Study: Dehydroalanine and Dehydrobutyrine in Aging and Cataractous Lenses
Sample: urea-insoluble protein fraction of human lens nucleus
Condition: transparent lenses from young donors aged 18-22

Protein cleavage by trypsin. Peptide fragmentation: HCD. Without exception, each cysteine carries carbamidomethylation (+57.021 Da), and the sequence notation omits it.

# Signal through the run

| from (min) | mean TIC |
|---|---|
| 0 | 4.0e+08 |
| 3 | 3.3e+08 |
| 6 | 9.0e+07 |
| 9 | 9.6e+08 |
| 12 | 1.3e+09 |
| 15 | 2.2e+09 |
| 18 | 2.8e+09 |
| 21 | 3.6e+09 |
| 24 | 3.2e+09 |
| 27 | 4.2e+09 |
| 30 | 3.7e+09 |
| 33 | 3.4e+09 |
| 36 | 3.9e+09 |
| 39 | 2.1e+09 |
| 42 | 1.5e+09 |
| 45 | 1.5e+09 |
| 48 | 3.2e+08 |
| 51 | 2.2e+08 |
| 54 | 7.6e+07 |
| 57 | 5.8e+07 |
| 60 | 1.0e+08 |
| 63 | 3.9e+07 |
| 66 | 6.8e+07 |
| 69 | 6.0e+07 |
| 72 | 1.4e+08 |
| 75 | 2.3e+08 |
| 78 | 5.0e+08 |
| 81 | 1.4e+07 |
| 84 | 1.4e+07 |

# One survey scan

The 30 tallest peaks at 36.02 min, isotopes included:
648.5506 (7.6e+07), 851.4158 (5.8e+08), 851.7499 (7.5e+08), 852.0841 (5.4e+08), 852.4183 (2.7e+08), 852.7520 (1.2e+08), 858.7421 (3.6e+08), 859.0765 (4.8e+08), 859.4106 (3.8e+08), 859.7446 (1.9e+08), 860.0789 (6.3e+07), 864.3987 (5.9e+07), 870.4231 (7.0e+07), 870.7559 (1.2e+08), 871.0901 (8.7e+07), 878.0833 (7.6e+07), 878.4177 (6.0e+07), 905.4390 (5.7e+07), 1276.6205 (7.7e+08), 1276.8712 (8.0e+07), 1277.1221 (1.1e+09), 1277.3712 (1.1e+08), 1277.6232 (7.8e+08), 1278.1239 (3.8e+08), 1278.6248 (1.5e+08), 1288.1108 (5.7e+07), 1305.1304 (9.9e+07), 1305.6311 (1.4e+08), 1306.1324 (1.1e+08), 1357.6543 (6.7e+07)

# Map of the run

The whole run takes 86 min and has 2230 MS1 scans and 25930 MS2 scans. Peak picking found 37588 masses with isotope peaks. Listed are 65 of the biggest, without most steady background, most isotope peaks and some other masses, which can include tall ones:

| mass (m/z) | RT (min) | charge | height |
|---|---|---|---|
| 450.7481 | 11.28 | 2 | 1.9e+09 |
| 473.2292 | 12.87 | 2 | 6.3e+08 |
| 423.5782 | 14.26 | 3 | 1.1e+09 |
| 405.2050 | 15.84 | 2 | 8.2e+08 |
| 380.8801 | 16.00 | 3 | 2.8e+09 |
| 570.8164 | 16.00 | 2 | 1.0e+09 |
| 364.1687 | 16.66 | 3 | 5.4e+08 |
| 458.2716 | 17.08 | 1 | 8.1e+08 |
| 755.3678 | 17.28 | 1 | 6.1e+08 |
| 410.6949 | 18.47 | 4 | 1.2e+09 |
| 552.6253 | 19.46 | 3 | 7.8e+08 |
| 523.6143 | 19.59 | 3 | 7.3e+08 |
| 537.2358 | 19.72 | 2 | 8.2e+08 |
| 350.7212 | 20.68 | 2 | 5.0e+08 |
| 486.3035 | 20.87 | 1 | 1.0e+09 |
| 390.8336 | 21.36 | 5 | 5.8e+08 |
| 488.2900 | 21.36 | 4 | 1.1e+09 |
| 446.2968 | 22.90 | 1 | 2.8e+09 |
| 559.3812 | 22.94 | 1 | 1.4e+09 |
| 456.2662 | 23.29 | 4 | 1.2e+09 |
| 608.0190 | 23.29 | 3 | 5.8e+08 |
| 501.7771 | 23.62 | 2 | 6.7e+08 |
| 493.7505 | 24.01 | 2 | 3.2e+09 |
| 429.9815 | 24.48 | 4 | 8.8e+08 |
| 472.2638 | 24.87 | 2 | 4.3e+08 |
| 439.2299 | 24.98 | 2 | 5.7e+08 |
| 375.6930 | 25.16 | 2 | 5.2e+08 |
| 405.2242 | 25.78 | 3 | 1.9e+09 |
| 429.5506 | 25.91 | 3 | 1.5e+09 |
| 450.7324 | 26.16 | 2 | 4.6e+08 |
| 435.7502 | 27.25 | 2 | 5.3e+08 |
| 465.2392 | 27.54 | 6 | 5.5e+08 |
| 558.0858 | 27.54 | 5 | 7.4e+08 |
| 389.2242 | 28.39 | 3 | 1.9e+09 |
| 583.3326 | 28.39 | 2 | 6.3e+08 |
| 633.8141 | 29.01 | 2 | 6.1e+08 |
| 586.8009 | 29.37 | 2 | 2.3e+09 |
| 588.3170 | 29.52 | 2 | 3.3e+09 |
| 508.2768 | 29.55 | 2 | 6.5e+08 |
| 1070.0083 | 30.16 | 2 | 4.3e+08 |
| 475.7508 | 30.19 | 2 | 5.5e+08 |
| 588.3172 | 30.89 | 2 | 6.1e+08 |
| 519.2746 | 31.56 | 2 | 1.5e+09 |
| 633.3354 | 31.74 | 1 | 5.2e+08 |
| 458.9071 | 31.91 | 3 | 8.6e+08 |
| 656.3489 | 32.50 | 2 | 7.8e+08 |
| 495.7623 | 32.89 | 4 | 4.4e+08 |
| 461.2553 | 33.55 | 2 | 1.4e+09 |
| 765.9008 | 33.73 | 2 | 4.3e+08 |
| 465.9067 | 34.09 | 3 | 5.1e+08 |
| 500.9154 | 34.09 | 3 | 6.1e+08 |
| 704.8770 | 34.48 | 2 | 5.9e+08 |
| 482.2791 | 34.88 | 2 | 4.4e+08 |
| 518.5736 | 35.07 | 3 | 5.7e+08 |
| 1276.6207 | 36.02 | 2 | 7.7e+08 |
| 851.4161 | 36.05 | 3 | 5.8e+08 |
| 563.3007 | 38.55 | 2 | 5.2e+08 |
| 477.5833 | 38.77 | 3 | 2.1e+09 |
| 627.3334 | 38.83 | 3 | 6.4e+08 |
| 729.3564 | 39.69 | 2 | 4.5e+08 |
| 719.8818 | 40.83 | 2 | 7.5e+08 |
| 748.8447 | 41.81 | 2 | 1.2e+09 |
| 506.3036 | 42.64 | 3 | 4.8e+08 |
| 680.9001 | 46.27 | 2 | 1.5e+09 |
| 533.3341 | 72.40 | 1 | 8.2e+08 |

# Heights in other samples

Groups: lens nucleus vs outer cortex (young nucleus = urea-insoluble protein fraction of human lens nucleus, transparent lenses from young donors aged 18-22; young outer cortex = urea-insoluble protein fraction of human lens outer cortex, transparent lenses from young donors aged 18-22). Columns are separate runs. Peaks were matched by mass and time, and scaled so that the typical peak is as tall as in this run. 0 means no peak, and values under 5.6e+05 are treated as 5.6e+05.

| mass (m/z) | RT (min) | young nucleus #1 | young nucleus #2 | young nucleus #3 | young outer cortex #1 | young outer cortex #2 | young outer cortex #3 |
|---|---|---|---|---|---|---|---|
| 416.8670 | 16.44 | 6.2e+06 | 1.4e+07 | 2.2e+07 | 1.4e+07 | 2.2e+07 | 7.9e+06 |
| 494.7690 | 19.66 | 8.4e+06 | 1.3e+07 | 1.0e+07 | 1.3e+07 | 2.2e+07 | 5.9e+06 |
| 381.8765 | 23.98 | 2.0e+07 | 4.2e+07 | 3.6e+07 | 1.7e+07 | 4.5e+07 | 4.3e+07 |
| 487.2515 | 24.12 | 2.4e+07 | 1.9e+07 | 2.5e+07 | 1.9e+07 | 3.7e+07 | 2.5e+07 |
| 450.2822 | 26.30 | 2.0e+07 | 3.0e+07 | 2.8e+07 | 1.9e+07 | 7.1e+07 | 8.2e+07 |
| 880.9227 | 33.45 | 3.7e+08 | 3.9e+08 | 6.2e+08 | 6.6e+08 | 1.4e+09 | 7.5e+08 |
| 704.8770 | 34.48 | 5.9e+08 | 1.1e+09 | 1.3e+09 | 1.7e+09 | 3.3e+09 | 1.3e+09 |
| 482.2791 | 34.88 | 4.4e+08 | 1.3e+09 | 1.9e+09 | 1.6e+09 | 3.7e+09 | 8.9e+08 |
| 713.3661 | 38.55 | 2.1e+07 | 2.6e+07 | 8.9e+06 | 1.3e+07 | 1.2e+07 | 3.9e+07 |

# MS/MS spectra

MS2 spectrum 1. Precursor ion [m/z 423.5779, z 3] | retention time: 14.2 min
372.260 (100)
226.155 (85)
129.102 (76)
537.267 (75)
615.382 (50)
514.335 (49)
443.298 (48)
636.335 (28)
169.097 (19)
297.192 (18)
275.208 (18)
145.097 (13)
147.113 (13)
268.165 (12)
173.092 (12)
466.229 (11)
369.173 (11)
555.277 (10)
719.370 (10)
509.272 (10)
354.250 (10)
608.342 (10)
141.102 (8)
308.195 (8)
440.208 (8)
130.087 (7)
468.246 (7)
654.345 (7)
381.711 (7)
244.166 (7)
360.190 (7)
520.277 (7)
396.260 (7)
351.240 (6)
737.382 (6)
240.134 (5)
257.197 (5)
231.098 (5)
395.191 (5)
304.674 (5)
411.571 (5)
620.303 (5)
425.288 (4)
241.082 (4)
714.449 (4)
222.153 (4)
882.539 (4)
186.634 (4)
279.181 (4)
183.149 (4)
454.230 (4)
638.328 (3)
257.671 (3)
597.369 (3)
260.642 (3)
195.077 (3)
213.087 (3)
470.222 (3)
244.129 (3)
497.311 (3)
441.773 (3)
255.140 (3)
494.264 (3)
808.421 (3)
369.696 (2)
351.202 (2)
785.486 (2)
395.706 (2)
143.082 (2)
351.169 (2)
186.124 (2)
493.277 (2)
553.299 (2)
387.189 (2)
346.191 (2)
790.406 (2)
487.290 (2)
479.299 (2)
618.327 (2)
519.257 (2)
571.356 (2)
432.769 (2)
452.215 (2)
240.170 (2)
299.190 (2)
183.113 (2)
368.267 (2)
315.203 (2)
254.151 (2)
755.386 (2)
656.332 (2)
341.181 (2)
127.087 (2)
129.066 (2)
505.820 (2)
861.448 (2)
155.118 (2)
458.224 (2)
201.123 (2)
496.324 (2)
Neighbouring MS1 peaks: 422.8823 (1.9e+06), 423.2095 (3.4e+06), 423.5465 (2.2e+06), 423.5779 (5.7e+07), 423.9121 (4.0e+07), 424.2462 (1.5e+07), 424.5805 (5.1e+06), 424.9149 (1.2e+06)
Ranked matches:
1. EEKPAVTAAPKK (prob. 99%)
From: Alpha-crystallin B chain (CRYAB, P02511)
Fragment matches: 372.260: y3 | 226.155: internal KP | 129.102: y1-H2O | 537.267: b5-H2O | 615.382: y6 | 514.335: y5 | 443.298: y4 | 636.335: b6-H2O | 169.097: internal PA | 297.192: internal KPA | 275.208: y2 | 145.097: internal TA-CO | 147.113: y1 | 268.165: internal PAV | 173.092: internal TA | 466.229: b4-H2O | 369.173: b3-H2O | 555.277: b5 | 354.250: y3-H2O | 141.102: internal PA-CO | 308.195: y6 2+ | 130.087: y1-NH3 | 654.345: b6 | 396.260: internal KPAV | 737.382: b7-H2O | 240.134: internal AAP | 257.197: y2-H2O | 231.098: a2 | 425.288: y4-H2O | 241.082: b2-H2O | 714.449: y7 | 222.153: y4 2+ | 882.539: y9 | 186.634: y3 2+ | 257.671: y5 2+ | 597.369: y6-H2O | 244.129: internal TAA | 497.311: y5-NH3 | 441.773: y9 2+ | 808.421: b8-H2O | 785.486: y8 | 143.082: internal AA | 553.299: b11-NH3 2+ | 387.189: b3 | 432.769: y9-H2O 2+ | 299.190: y6-H2O 2+ | 183.113: internal VT-H2O | 341.181: internal TAAP | 505.820: y10 2+ | 201.123: internal VT

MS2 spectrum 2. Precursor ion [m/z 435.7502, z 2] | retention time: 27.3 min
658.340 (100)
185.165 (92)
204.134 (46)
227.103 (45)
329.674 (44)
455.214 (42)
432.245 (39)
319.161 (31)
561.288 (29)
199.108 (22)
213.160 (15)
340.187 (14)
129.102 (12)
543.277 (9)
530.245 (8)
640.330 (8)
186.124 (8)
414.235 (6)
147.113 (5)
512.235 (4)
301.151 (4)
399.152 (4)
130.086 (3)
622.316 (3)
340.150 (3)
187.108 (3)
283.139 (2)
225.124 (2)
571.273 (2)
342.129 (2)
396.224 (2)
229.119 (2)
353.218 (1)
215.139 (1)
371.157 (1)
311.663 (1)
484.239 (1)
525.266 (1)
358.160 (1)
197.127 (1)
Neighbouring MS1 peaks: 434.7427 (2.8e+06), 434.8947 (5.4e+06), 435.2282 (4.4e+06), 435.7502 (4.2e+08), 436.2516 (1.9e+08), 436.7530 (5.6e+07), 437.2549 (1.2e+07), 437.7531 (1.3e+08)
Ranked matches:
1. VIPELN[+0.9840]GK (prob. 99%)
From: Glyceraldehyde-3-phosphate dehydrogenase (GAPDH, P04406)
Fragment matches: 658.340: y6 | 185.165: a2 | 204.134: y2 | 227.103: internal PE | 329.674: y6 2+ | 455.214: internal PELN[+0.9840] | 432.245: y4 | 319.161: y3 | 561.288: y5 | 199.108: internal PE-CO | 213.160: b2 | 340.187: internal IPE | 129.102: y1-H2O | 543.277: y5-H2O | 640.330: y6-H2O | 186.124: y2-H2O | 414.235: y4-H2O | 147.113: y1 | 512.235: internal PELN[+0.9840]G | 301.151: y3-H2O | 130.086: y1-NH3 | 340.150: internal ELN[+0.9840]-H2O | 187.108: y2-NH3 | 229.119: internal LN[+0.9840] | 358.160: internal ELN[+0.9840]

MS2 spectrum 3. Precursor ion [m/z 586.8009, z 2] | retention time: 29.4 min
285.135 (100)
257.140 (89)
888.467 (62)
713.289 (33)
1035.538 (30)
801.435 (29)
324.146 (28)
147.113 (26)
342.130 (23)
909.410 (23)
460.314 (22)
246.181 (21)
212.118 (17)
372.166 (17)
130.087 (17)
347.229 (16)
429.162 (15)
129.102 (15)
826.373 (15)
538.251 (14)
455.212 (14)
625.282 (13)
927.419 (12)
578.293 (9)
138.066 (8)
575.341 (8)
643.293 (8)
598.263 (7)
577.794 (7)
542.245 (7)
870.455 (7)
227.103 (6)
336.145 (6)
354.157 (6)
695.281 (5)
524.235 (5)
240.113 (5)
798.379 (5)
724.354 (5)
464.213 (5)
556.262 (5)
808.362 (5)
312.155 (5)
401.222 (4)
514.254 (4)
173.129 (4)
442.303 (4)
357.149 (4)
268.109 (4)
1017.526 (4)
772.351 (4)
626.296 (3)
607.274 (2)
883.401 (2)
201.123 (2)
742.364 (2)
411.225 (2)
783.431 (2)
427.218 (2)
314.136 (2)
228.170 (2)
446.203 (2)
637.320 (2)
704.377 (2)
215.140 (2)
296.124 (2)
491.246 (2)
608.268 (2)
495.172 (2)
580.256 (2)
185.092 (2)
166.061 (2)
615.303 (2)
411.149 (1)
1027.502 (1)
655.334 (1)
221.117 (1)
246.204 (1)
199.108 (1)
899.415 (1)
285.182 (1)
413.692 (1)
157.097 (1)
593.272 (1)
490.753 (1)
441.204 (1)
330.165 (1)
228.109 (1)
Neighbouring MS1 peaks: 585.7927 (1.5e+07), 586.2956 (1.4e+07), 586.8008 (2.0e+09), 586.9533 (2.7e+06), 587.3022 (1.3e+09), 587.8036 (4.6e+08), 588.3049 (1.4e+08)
Ranked matches:
1. HFSPEDLTVK (prob. 99%)
From: Alpha-crystallin A chain (CRYAA, P02489)
Fragment matches: 285.135: b2 | 257.140: a2 | 888.467: y8 | 713.289: b6 | 1035.538: y9 | 801.435: y7 | 147.113: y1 | 342.130: internal PED | 909.410: b8-H2O | 460.314: y4 | 246.181: y2 | 372.166: b3 | 130.087: y1-NH3 | 347.229: y3 | 429.162: internal SPED | 129.102: y1-H2O | 826.373: b7 | 455.212: b8-H2O 2+ | 927.419: b8 | 578.293: p-NH3 2+ | 575.341: y5 | 598.263: b5 | 577.794: p-H2O 2+ | 870.455: y8-H2O | 227.103: internal PE | 354.157: b3-H2O | 695.281: b6-H2O | 798.379: a7 | 464.213: b8 2+ | 556.262: internal PEDLT | 808.362: b7-H2O | 312.155: internal DLT-H2O | 401.222: y7 2+ | 173.129: internal TV-CO | 442.303: y4-H2O | 357.149: b6 2+ | 1017.526: y9-H2O | 201.123: internal TV | 783.431: y7-H2O | 314.136: internal SPE | 228.170: y2-H2O | 704.377: y6 | 215.140: internal LT | 296.124: internal SPE-H2O | 580.256: b5-H2O | 185.092: internal SP | 655.334: internal PEDLTV | 199.108: internal PE-CO | 413.692: b7 2+ | 157.097: internal SP-CO | 330.165: internal DLT

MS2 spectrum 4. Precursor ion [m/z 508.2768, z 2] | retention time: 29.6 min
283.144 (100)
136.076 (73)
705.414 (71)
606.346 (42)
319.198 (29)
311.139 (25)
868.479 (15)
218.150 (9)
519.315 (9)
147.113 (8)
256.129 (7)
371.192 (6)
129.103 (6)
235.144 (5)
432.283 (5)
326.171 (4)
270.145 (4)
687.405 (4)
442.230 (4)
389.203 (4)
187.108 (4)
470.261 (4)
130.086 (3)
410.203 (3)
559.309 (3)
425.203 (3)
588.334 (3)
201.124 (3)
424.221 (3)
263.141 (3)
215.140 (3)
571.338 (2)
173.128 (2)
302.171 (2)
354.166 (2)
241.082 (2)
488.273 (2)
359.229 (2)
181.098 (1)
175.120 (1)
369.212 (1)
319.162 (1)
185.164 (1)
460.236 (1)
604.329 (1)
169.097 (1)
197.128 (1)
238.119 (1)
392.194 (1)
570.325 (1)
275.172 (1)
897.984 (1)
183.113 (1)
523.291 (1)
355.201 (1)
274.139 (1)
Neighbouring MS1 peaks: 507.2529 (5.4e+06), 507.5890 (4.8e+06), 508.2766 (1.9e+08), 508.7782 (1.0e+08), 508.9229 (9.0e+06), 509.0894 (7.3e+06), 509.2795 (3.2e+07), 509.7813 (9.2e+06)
Ranked matches:
1. FYVSSITAK (prob. 99%)
From: Filensin (BFSP1, Q12934)
Fragment matches: 283.144: a2 | 136.076: imm Y | 705.414: y7 | 606.346: y6 | 319.198: y3 | 311.139: b2 | 868.479: y8 | 218.150: y2 | 519.315: y5 | 147.113: y1 | 256.129: internal VSS-H2O | 129.103: y1-H2O | 235.144: internal YV-CO | 432.283: y4 | 687.405: y7-H2O | 389.203: internal SSIT | 187.108: internal VS | 130.086: y1-NH3 | 588.334: y6-H2O | 201.124: y2-NH3 | 263.141: internal YV | 215.140: internal IT | 302.171: y3-NH3 | 169.097: internal VS-H2O | 197.128: internal IT-H2O | 392.194: b3-H2O | 274.139: internal VSS

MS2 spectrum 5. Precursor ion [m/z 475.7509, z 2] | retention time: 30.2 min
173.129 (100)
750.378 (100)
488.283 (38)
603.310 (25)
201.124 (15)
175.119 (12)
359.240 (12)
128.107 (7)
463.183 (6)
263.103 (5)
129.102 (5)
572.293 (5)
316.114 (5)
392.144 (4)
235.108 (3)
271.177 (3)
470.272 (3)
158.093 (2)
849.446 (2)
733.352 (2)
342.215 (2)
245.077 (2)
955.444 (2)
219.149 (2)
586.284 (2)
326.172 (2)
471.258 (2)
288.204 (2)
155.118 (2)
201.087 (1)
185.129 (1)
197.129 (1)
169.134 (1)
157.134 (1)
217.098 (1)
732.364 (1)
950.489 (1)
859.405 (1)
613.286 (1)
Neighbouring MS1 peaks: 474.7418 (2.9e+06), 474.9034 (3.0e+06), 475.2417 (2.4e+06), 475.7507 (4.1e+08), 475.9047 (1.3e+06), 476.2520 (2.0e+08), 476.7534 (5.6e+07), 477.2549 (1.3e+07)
Ranked matches:
1. TVFDEAIR (prob. 99%)
From: Ras-related C3 botulinum toxin substrate 1 (RAC1, P63000) (or a close relative)
Fragment matches: 173.129: a2 | 750.378: y6 | 488.283: y4 | 603.310: y5 | 201.124: b2 | 175.119: y1 | 359.240: y3 | 463.183: internal FDEA | 263.103: internal FD | 316.114: internal DEA | 392.144: internal FDE | 235.108: internal FD-CO | 271.177: y2-NH3 | 470.272: y4-H2O | 158.093: y1-NH3 | 849.446: y7 | 733.352: y6-NH3 | 342.215: y3-NH3 | 245.077: internal DE | 586.284: y5-NH3 | 471.258: y4-NH3 | 288.204: y2 | 201.087: internal EA | 185.129: internal AI | 157.134: internal AI-CO | 732.364: y6-H2O | 950.489: p

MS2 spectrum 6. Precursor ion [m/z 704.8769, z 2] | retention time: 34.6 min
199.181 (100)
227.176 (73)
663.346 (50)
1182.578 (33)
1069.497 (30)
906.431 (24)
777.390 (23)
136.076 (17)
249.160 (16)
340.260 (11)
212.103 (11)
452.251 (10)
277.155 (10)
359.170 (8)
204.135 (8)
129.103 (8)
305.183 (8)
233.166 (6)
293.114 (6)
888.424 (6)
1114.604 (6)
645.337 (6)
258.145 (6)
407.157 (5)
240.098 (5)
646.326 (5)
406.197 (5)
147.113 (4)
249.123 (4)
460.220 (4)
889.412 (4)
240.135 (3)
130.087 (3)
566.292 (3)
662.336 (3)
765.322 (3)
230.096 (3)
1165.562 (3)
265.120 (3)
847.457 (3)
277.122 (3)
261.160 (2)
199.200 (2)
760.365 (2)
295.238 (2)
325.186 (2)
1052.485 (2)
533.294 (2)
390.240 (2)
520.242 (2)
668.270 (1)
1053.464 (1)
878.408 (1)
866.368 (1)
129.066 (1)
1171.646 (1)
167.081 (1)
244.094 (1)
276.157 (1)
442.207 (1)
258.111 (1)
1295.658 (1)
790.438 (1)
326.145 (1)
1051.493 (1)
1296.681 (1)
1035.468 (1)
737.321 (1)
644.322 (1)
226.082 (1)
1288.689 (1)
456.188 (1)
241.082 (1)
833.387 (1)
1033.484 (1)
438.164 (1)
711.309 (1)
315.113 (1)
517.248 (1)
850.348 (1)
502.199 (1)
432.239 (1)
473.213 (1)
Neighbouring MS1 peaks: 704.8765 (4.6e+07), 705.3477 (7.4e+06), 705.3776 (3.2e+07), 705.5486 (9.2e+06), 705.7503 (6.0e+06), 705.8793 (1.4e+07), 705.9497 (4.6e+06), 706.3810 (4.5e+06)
Ranked matches:
1. IILYENPNFTGK (prob. 99%)
From: Beta-crystallin B2 (CRYBB2, P43320)
Fragment matches: 199.181: a2 | 227.176: b2 | 663.346: y6 | 1182.578: y10 | 1069.497: y9 | 906.431: y8 | 777.390: y7 | 136.076: imm Y | 249.160: internal LY-CO | 340.260: b3 | 212.103: internal NP | 452.251: y4 | 277.155: internal LY | 359.170: internal PNF | 204.135: y2 | 129.103: y1-H2O | 305.183: y3 | 293.114: internal YE | 888.424: y8-H2O | 645.337: y6-H2O | 407.157: internal YEN | 646.326: y6-NH3 | 406.197: internal LYE | 147.113: y1 | 249.123: internal FT | 460.220: internal PNFT | 889.412: y8-NH3 | 130.087: y1-NH3 | 566.292: y5 | 1165.562: y10-NH3 | 265.120: internal YE-CO | 760.365: y7-NH3 | 390.240: internal ILY | 520.242: internal LYEN | 244.094: internal EN | 1295.658: y11 | 326.145: internal NPN | 1051.493: y9-H2O | 226.082: internal EN-H2O | 473.213: internal NPNF

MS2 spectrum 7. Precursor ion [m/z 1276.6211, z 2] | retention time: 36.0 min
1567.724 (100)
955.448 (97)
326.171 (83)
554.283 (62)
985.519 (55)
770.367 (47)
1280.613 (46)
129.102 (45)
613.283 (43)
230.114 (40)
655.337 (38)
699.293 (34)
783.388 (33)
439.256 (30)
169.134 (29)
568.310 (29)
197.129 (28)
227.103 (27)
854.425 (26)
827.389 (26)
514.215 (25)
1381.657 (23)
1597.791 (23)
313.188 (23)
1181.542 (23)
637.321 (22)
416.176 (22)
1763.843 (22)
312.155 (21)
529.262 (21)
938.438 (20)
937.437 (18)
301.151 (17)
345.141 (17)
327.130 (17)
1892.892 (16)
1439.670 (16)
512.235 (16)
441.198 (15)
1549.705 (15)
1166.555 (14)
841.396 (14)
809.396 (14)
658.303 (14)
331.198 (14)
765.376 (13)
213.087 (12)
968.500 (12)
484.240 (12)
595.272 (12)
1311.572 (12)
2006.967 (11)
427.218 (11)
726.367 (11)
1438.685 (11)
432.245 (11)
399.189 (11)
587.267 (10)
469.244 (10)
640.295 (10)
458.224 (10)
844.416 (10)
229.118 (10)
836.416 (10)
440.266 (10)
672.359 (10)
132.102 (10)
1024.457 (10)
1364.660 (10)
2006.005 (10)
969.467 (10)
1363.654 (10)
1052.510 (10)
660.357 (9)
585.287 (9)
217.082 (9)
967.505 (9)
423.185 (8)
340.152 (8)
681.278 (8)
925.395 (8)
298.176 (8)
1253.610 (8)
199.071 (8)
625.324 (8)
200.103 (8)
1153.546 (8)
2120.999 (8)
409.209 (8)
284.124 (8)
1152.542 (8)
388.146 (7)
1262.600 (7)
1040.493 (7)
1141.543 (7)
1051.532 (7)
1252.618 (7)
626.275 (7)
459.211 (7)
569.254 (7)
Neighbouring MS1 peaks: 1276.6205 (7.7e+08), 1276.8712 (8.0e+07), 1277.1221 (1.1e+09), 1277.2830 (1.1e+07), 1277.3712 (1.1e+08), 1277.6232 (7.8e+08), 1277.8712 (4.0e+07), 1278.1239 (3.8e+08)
Ranked matches:
1. GAKPDVSN[+0.9840]GQPEVTGEPVELN[+0.9840]TQAL (prob. 99%)
From: Lens fiber major intrinsic protein (MIP, P30301)
Fragment matches: 1567.724: b16 | 955.448: b10 | 326.171: internal PEV | 554.283: internal PVELN[+0.9840] | 985.519: y9 | 770.367: b8 | 1280.613: b13 | 613.283: internal PEVTGE | 230.114: internal TQ | 655.337: b7 | 439.256: internal PVEL | 169.134: internal PV-CO | 568.310: b6 | 197.129: internal PV | 227.103: internal PE | 827.389: b9 | 514.215: internal PDVSN[+0.9840] | 1381.657: b14 | 1597.791: y15 | 313.188: y3-H2O | 1181.542: b12 | 416.176: internal N[+0.9840]TQA | 1763.843: b18 | 312.155: internal PDV | 529.262: y5-H2O | 938.438: b10-H2O 13C | 937.437: b10-H2O | 301.151: internal TQA | 345.141: internal N[+0.9840]TQ | 327.130: internal N[+0.9840]TQ-H2O | 1892.892: b19 | 1549.705: b16-H2O | 1166.555: b23-H2O 2+ | 331.198: y3 | 213.087: internal PD | 968.500: y9-NH3 | 484.240: internal PEVTG | 427.218: internal PEVT | 1438.685: b15 | 432.245: y4 | 399.189: internal PDVS | 469.244: b5 | 458.224: internal LN[+0.9840]TQ | 229.118: internal EV | 132.102: y1 | 1364.660: b14-H2O 13C | 1363.654: b14-H2O | 1052.510: b11 | 660.357: y6 | 217.082: internal N[+0.9840]T | 967.505: y9-H2O | 199.071: internal N[+0.9840]T-H2O | 200.103: internal QA | 1153.546: a12 | 2120.999: b21 | 284.124: internal GEP | 388.146: internal SN[+0.9840]GQ | 1262.600: b13-H2O | 1252.618: a13 | 459.211: internal ELN[+0.9840]T

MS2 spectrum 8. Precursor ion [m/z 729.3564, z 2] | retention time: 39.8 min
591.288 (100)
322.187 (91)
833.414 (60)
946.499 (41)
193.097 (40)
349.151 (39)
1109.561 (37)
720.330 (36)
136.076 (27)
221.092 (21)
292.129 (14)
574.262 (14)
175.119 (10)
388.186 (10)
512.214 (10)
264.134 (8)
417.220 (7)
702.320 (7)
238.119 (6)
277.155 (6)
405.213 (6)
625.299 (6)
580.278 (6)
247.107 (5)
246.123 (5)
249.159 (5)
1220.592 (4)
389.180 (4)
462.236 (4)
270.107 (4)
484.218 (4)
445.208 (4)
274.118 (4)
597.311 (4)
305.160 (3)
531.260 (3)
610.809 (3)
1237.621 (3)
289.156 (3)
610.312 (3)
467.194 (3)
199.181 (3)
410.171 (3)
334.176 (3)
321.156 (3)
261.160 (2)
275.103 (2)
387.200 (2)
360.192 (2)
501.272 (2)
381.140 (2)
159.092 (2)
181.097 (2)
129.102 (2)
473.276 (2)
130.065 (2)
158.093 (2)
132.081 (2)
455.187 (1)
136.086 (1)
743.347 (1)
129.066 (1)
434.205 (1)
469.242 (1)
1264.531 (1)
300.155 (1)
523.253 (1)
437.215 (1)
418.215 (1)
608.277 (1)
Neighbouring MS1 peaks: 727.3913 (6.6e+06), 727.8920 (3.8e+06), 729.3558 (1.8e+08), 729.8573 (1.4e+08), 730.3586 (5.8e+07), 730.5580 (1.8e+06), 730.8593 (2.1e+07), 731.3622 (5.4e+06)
Ranked matches:
1. GYQYLLEPGDFR (prob. 99%)
From: Beta-crystallin B1 (CRYBB1, P53674)
Fragment matches: 591.288: y5 | 322.187: y2 | 833.414: y7 | 946.499: y8 | 193.097: a2 | 349.151: b3 | 1109.561: y9 | 720.330: y6 | 136.076: imm Y | 221.092: b2 | 292.129: internal YQ | 574.262: y5-NH3 | 175.119: y1 | 512.214: b4 | 264.134: internal YQ-CO | 702.320: y6-H2O | 277.155: internal YL | 405.213: internal QYL | 625.299: b5 | 249.159: internal YL-CO | 1220.592: y10-NH3 | 270.107: internal PGD | 484.218: a4 | 305.160: y2-NH3 | 610.809: y10-H2O 2+ 13C | 1237.621: y10 | 610.312: y10-H2O 2+ | 321.156: a3 | 158.093: y1-NH3 | 437.215: y3 | 608.277: b5-NH3

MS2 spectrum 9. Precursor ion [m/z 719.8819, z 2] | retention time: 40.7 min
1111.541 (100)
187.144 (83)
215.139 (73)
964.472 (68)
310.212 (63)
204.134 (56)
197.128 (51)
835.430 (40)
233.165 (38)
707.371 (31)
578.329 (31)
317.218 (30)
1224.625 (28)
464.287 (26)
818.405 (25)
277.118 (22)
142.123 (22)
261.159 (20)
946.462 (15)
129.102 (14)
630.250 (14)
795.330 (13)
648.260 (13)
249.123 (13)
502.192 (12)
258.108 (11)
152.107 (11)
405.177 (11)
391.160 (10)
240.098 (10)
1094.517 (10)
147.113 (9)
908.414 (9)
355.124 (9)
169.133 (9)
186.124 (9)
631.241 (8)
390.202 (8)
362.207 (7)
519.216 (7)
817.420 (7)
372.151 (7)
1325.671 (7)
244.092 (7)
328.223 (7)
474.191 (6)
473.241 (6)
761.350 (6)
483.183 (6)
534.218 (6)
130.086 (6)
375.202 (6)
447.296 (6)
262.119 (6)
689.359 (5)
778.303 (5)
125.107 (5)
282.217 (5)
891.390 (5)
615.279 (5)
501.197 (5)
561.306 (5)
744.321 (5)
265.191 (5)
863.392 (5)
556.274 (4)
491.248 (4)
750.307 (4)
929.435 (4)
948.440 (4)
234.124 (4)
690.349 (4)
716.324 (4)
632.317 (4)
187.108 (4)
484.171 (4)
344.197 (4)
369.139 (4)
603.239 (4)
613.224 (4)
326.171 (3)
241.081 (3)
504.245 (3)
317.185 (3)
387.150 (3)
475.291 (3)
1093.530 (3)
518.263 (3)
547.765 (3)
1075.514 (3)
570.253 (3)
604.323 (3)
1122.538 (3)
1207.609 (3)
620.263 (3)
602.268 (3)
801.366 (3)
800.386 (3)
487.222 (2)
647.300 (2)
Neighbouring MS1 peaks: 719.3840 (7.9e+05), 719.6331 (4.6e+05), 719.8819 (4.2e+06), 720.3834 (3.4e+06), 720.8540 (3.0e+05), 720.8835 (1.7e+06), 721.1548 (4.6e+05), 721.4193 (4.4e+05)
Ranked matches:
1. LTIFEQENFLGK (prob. 99%)
From: Beta-crystallin A4 (CRYBA4, P53673)
Fragment matches: 1111.541: y9 | 187.144: a2 | 215.139: b2 | 964.472: y8 | 310.212: b3-H2O | 204.134: y2 | 197.128: b2-H2O | 835.430: y7 | 233.165: internal IF-CO | 707.371: y6 | 578.329: y5 | 317.218: y3 | 1224.625: y10 | 464.287: y4 | 818.405: y7-NH3 | 277.118: internal FE | 261.159: internal IF | 946.462: y8-H2O | 129.102: y1-H2O | 249.123: internal FE-CO | 258.108: internal EQ | 405.177: internal FEQ | 391.160: internal ENF | 240.098: internal EQ-H2O | 1094.517: y9-NH3 | 147.113: y1 | 186.124: y2-H2O | 390.202: internal IFE | 362.207: internal TIF | 519.216: internal QENF | 817.420: y7-H2O | 372.151: internal QEN | 1325.671: y11 | 244.092: internal EN | 328.223: b3 | 534.218: internal FEQE | 130.086: y1-NH3 | 375.202: internal NFL | 447.296: a4 | 262.119: internal NF | 689.359: y6-H2O | 501.197: internal EQEN | 561.306: y5-NH3 | 556.274: y9 2+ | 491.248: internal TIFE | 234.124: internal NF-CO | 690.349: y6-NH3 | 187.108: y2-NH3 | 344.197: internal TIF-H2O | 369.139: internal EQE-H2O | 504.245: internal ENFL | 387.150: internal EQE | 475.291: b4 | 1093.530: y9-H2O | 518.263: internal IFEQ | 547.765: y9-NH3 2+ | 1122.538: b9 | 1207.609: y10-NH3

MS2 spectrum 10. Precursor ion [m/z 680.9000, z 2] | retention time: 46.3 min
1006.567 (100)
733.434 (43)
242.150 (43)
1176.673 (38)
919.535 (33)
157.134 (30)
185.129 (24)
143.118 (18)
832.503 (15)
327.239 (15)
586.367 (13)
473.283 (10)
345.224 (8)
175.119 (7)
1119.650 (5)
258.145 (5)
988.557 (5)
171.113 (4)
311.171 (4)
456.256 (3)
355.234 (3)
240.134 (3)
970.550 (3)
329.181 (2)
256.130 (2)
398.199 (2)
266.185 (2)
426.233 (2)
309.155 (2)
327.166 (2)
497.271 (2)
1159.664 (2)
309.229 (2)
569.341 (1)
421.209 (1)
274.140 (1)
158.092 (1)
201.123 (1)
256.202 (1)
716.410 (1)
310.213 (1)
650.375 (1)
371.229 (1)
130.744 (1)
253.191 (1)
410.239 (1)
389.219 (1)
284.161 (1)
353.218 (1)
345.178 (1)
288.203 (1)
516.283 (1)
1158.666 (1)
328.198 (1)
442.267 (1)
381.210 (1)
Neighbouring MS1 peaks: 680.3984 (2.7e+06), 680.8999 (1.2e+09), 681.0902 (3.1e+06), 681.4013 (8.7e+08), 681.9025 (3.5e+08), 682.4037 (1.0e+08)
Ranked matches:
1. ALGISSVFLQGLR (prob. 99%)
From: Phakinin (BFSP2, Q13515)
Fragment matches: 1006.567: y9 | 733.434: y6 | 242.150: b3 | 1176.673: y11 | 919.535: y8 | 157.134: a2 | 185.129: b2 | 143.118: internal LG-CO | 832.503: y7 | 327.239: a4 | 586.367: y5 | 473.283: y4 | 345.224: y3 | 175.119: y1 | 1119.650: y10 | 258.145: internal GIS | 988.557: y9-H2O | 171.113: internal LG | 456.256: y4-NH3 | 355.234: b4 | 240.134: internal GIS-H2O | 256.130: internal SSV-H2O | 1159.664: y11-H2O 13C | 569.341: y5-NH3 | 421.209: internal SSVF | 274.140: internal SSV | 158.092: y1-NH3 | 201.123: internal IS | 716.410: y6-NH3 | 371.229: internal LGIS | 389.219: internal FLQ | 345.178: internal GISS | 288.203: y2 | 1158.666: y11-H2O | 328.198: y3-NH3 | 442.267: b5

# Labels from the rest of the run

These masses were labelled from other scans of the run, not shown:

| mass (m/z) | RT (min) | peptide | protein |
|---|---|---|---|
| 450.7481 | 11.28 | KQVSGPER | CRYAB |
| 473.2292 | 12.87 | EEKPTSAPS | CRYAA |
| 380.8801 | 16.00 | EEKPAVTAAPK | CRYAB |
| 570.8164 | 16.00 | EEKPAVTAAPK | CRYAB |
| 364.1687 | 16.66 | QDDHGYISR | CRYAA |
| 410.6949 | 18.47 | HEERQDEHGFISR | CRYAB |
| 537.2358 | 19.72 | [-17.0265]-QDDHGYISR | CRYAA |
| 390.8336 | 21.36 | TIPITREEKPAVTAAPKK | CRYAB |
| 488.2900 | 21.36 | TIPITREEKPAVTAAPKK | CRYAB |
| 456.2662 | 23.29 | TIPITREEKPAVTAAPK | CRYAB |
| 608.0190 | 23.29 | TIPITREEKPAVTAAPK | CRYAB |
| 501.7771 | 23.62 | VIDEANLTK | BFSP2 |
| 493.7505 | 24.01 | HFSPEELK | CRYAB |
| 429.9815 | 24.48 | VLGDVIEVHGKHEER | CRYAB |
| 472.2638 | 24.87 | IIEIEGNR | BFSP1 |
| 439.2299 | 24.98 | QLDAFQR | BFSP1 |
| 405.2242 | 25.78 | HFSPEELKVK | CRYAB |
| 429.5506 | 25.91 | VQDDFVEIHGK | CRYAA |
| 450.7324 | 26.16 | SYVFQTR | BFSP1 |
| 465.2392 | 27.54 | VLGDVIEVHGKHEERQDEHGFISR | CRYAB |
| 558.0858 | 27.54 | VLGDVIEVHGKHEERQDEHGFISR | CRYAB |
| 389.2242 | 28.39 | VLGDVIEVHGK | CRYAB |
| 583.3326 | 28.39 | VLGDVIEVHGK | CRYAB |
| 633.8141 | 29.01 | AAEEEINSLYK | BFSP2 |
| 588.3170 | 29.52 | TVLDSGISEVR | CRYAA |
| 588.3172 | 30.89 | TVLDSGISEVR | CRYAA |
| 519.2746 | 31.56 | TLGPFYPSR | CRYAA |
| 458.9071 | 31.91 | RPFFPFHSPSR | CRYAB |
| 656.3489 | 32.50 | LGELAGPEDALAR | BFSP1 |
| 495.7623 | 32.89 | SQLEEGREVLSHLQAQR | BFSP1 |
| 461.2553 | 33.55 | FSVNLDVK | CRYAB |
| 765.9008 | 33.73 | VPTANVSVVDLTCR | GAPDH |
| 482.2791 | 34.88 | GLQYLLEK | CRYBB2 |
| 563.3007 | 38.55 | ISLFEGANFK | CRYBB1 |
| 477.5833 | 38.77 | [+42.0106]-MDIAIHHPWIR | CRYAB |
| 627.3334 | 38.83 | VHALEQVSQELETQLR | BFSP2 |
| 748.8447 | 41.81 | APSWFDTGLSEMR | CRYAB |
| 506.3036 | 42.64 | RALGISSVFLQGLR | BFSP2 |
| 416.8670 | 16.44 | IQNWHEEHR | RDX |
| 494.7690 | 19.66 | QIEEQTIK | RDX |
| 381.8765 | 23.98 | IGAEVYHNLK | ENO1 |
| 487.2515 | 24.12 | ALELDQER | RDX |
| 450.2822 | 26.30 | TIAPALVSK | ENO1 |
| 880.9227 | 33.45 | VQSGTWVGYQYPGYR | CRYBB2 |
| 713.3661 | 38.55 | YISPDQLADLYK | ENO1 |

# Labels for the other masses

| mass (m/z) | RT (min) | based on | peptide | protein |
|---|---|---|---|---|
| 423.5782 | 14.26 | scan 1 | EEKPAVTAAPKK | CRYAB |
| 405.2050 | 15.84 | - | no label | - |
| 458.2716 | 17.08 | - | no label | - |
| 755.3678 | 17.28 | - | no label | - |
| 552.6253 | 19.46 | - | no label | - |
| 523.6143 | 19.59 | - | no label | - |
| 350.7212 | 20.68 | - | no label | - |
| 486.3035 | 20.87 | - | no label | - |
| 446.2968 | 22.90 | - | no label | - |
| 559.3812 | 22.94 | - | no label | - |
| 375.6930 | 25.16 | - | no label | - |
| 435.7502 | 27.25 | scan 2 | VIPELN[+0.9840]GK | GAPDH |
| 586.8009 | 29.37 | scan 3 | HFSPEDLTVK | CRYAA |
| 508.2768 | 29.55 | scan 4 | FYVSSITAK | BFSP1 |
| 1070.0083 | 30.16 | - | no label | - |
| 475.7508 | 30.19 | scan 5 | TVFDEAIR | RAC1 (or a close relative) |
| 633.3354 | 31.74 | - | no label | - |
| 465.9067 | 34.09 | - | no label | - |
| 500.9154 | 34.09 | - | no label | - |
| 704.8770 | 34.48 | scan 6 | IILYENPNFTGK | CRYBB2 |
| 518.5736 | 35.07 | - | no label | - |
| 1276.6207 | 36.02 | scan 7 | GAKPDVSN[+0.9840]GQPEVTGEPVELN[+0.9840]TQAL | MIP |
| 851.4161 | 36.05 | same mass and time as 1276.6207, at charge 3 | GAKPDVSN[+0.9840]GQPEVTGEPVELN[+0.9840]TQAL | MIP |
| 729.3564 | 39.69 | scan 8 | GYQYLLEPGDFR | CRYBB1 |
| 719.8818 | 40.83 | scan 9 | LTIFEQENFLGK | CRYBA4 |
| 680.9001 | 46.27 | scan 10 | ALGISSVFLQGLR | BFSP2 |
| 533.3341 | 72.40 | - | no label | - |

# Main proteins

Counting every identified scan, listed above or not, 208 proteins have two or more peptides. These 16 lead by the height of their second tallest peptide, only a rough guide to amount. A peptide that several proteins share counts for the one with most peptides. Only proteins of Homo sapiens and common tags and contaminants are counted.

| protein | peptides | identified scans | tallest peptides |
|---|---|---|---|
| Alpha-crystallin B chain (CRYAB, P02511) | 93 | 1634 | 3.2e+09 2.8e+09 2.1e+09 |
| Alpha-crystallin A chain (CRYAA, P02489) | 54 | 462 | 3.3e+09 2.3e+09 2.1e+09 |
| Phakinin (BFSP2, Q13515) | 83 | 384 | 1.5e+09 6.7e+08 6.4e+08 |
| Filensin (BFSP1, Q12934) | 87 | 383 | 7.8e+08 6.5e+08 5.7e+08 |
| Beta-crystallin B1 (CRYBB1, P53674) | 43 | 234 | 5.2e+08 5.2e+08 4.5e+08 |
| Beta-crystallin B2 (CRYBB2, P43320) | 41 | 198 | 5.9e+08 4.4e+08 3.7e+08 |
| Glyceraldehyde-3-phosphate dehydrogenase (GAPDH, P04406) | 38 | 198 | 5.3e+08 4.3e+08 4.0e+08 |
| Beta-crystallin A4 (CRYBA4, P53673) | 24 | 129 | 7.5e+08 3.9e+08 3.5e+08 |
| Ras-related C3 botulinum toxin substrate 1 (RAC1, P63000) | 13 | 59 | 5.5e+08 3.9e+08 2.2e+08 |
| Keratin, type II cytoskeletal 1 (KRT1, P04264), a common contaminant | 44 | 139 | 3.4e+08 2.8e+08 2.6e+08 |
| Brain acid soluble protein 1 (BASP1, P80723) | 42 | 209 | 2.8e+08 2.7e+08 1.9e+08 |
| Gamma-crystallin S (CRYGS, P22914) | 24 | 100 | 4.0e+08 2.1e+08 1.5e+08 |
| Lens fiber major intrinsic protein (MIP, P30301) | 9 | 39 | 7.7e+08 2.0e+08 1.1e+08 |
| Beta-crystallin A3 (CRYBA1, P05813) | 20 | 58 | 2.5e+08 1.9e+08 1.5e+08 |
| Lactase-like protein (LCTL, Q6UWM7) | 34 | 106 | 1.8e+08 1.5e+08 1.4e+08 |
| Keratin, type I cytoskeletal 9 (KRT9, P35527), a common contaminant | 35 | 69 | 1.5e+08 1.4e+08 1.2e+08 |

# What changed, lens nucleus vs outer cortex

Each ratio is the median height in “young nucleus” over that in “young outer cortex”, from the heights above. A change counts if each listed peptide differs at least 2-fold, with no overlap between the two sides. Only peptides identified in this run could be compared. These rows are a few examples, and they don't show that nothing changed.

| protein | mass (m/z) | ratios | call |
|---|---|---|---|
| Radixin (RDX, P35241) | 487.2515, 494.7690, 416.8670 | 0.96, 0.77, 1 | no clear difference |
| Alpha-enolase (ENO1, P06733) | 713.3661, 450.2822, 381.8765 | 1.6, 0.39, 0.84 | no clear difference |
| Beta-crystallin B2 (CRYBB2, P43320) | 704.8770, 482.2791, 880.9227 | 0.65, 0.81, 0.52 | no clear difference |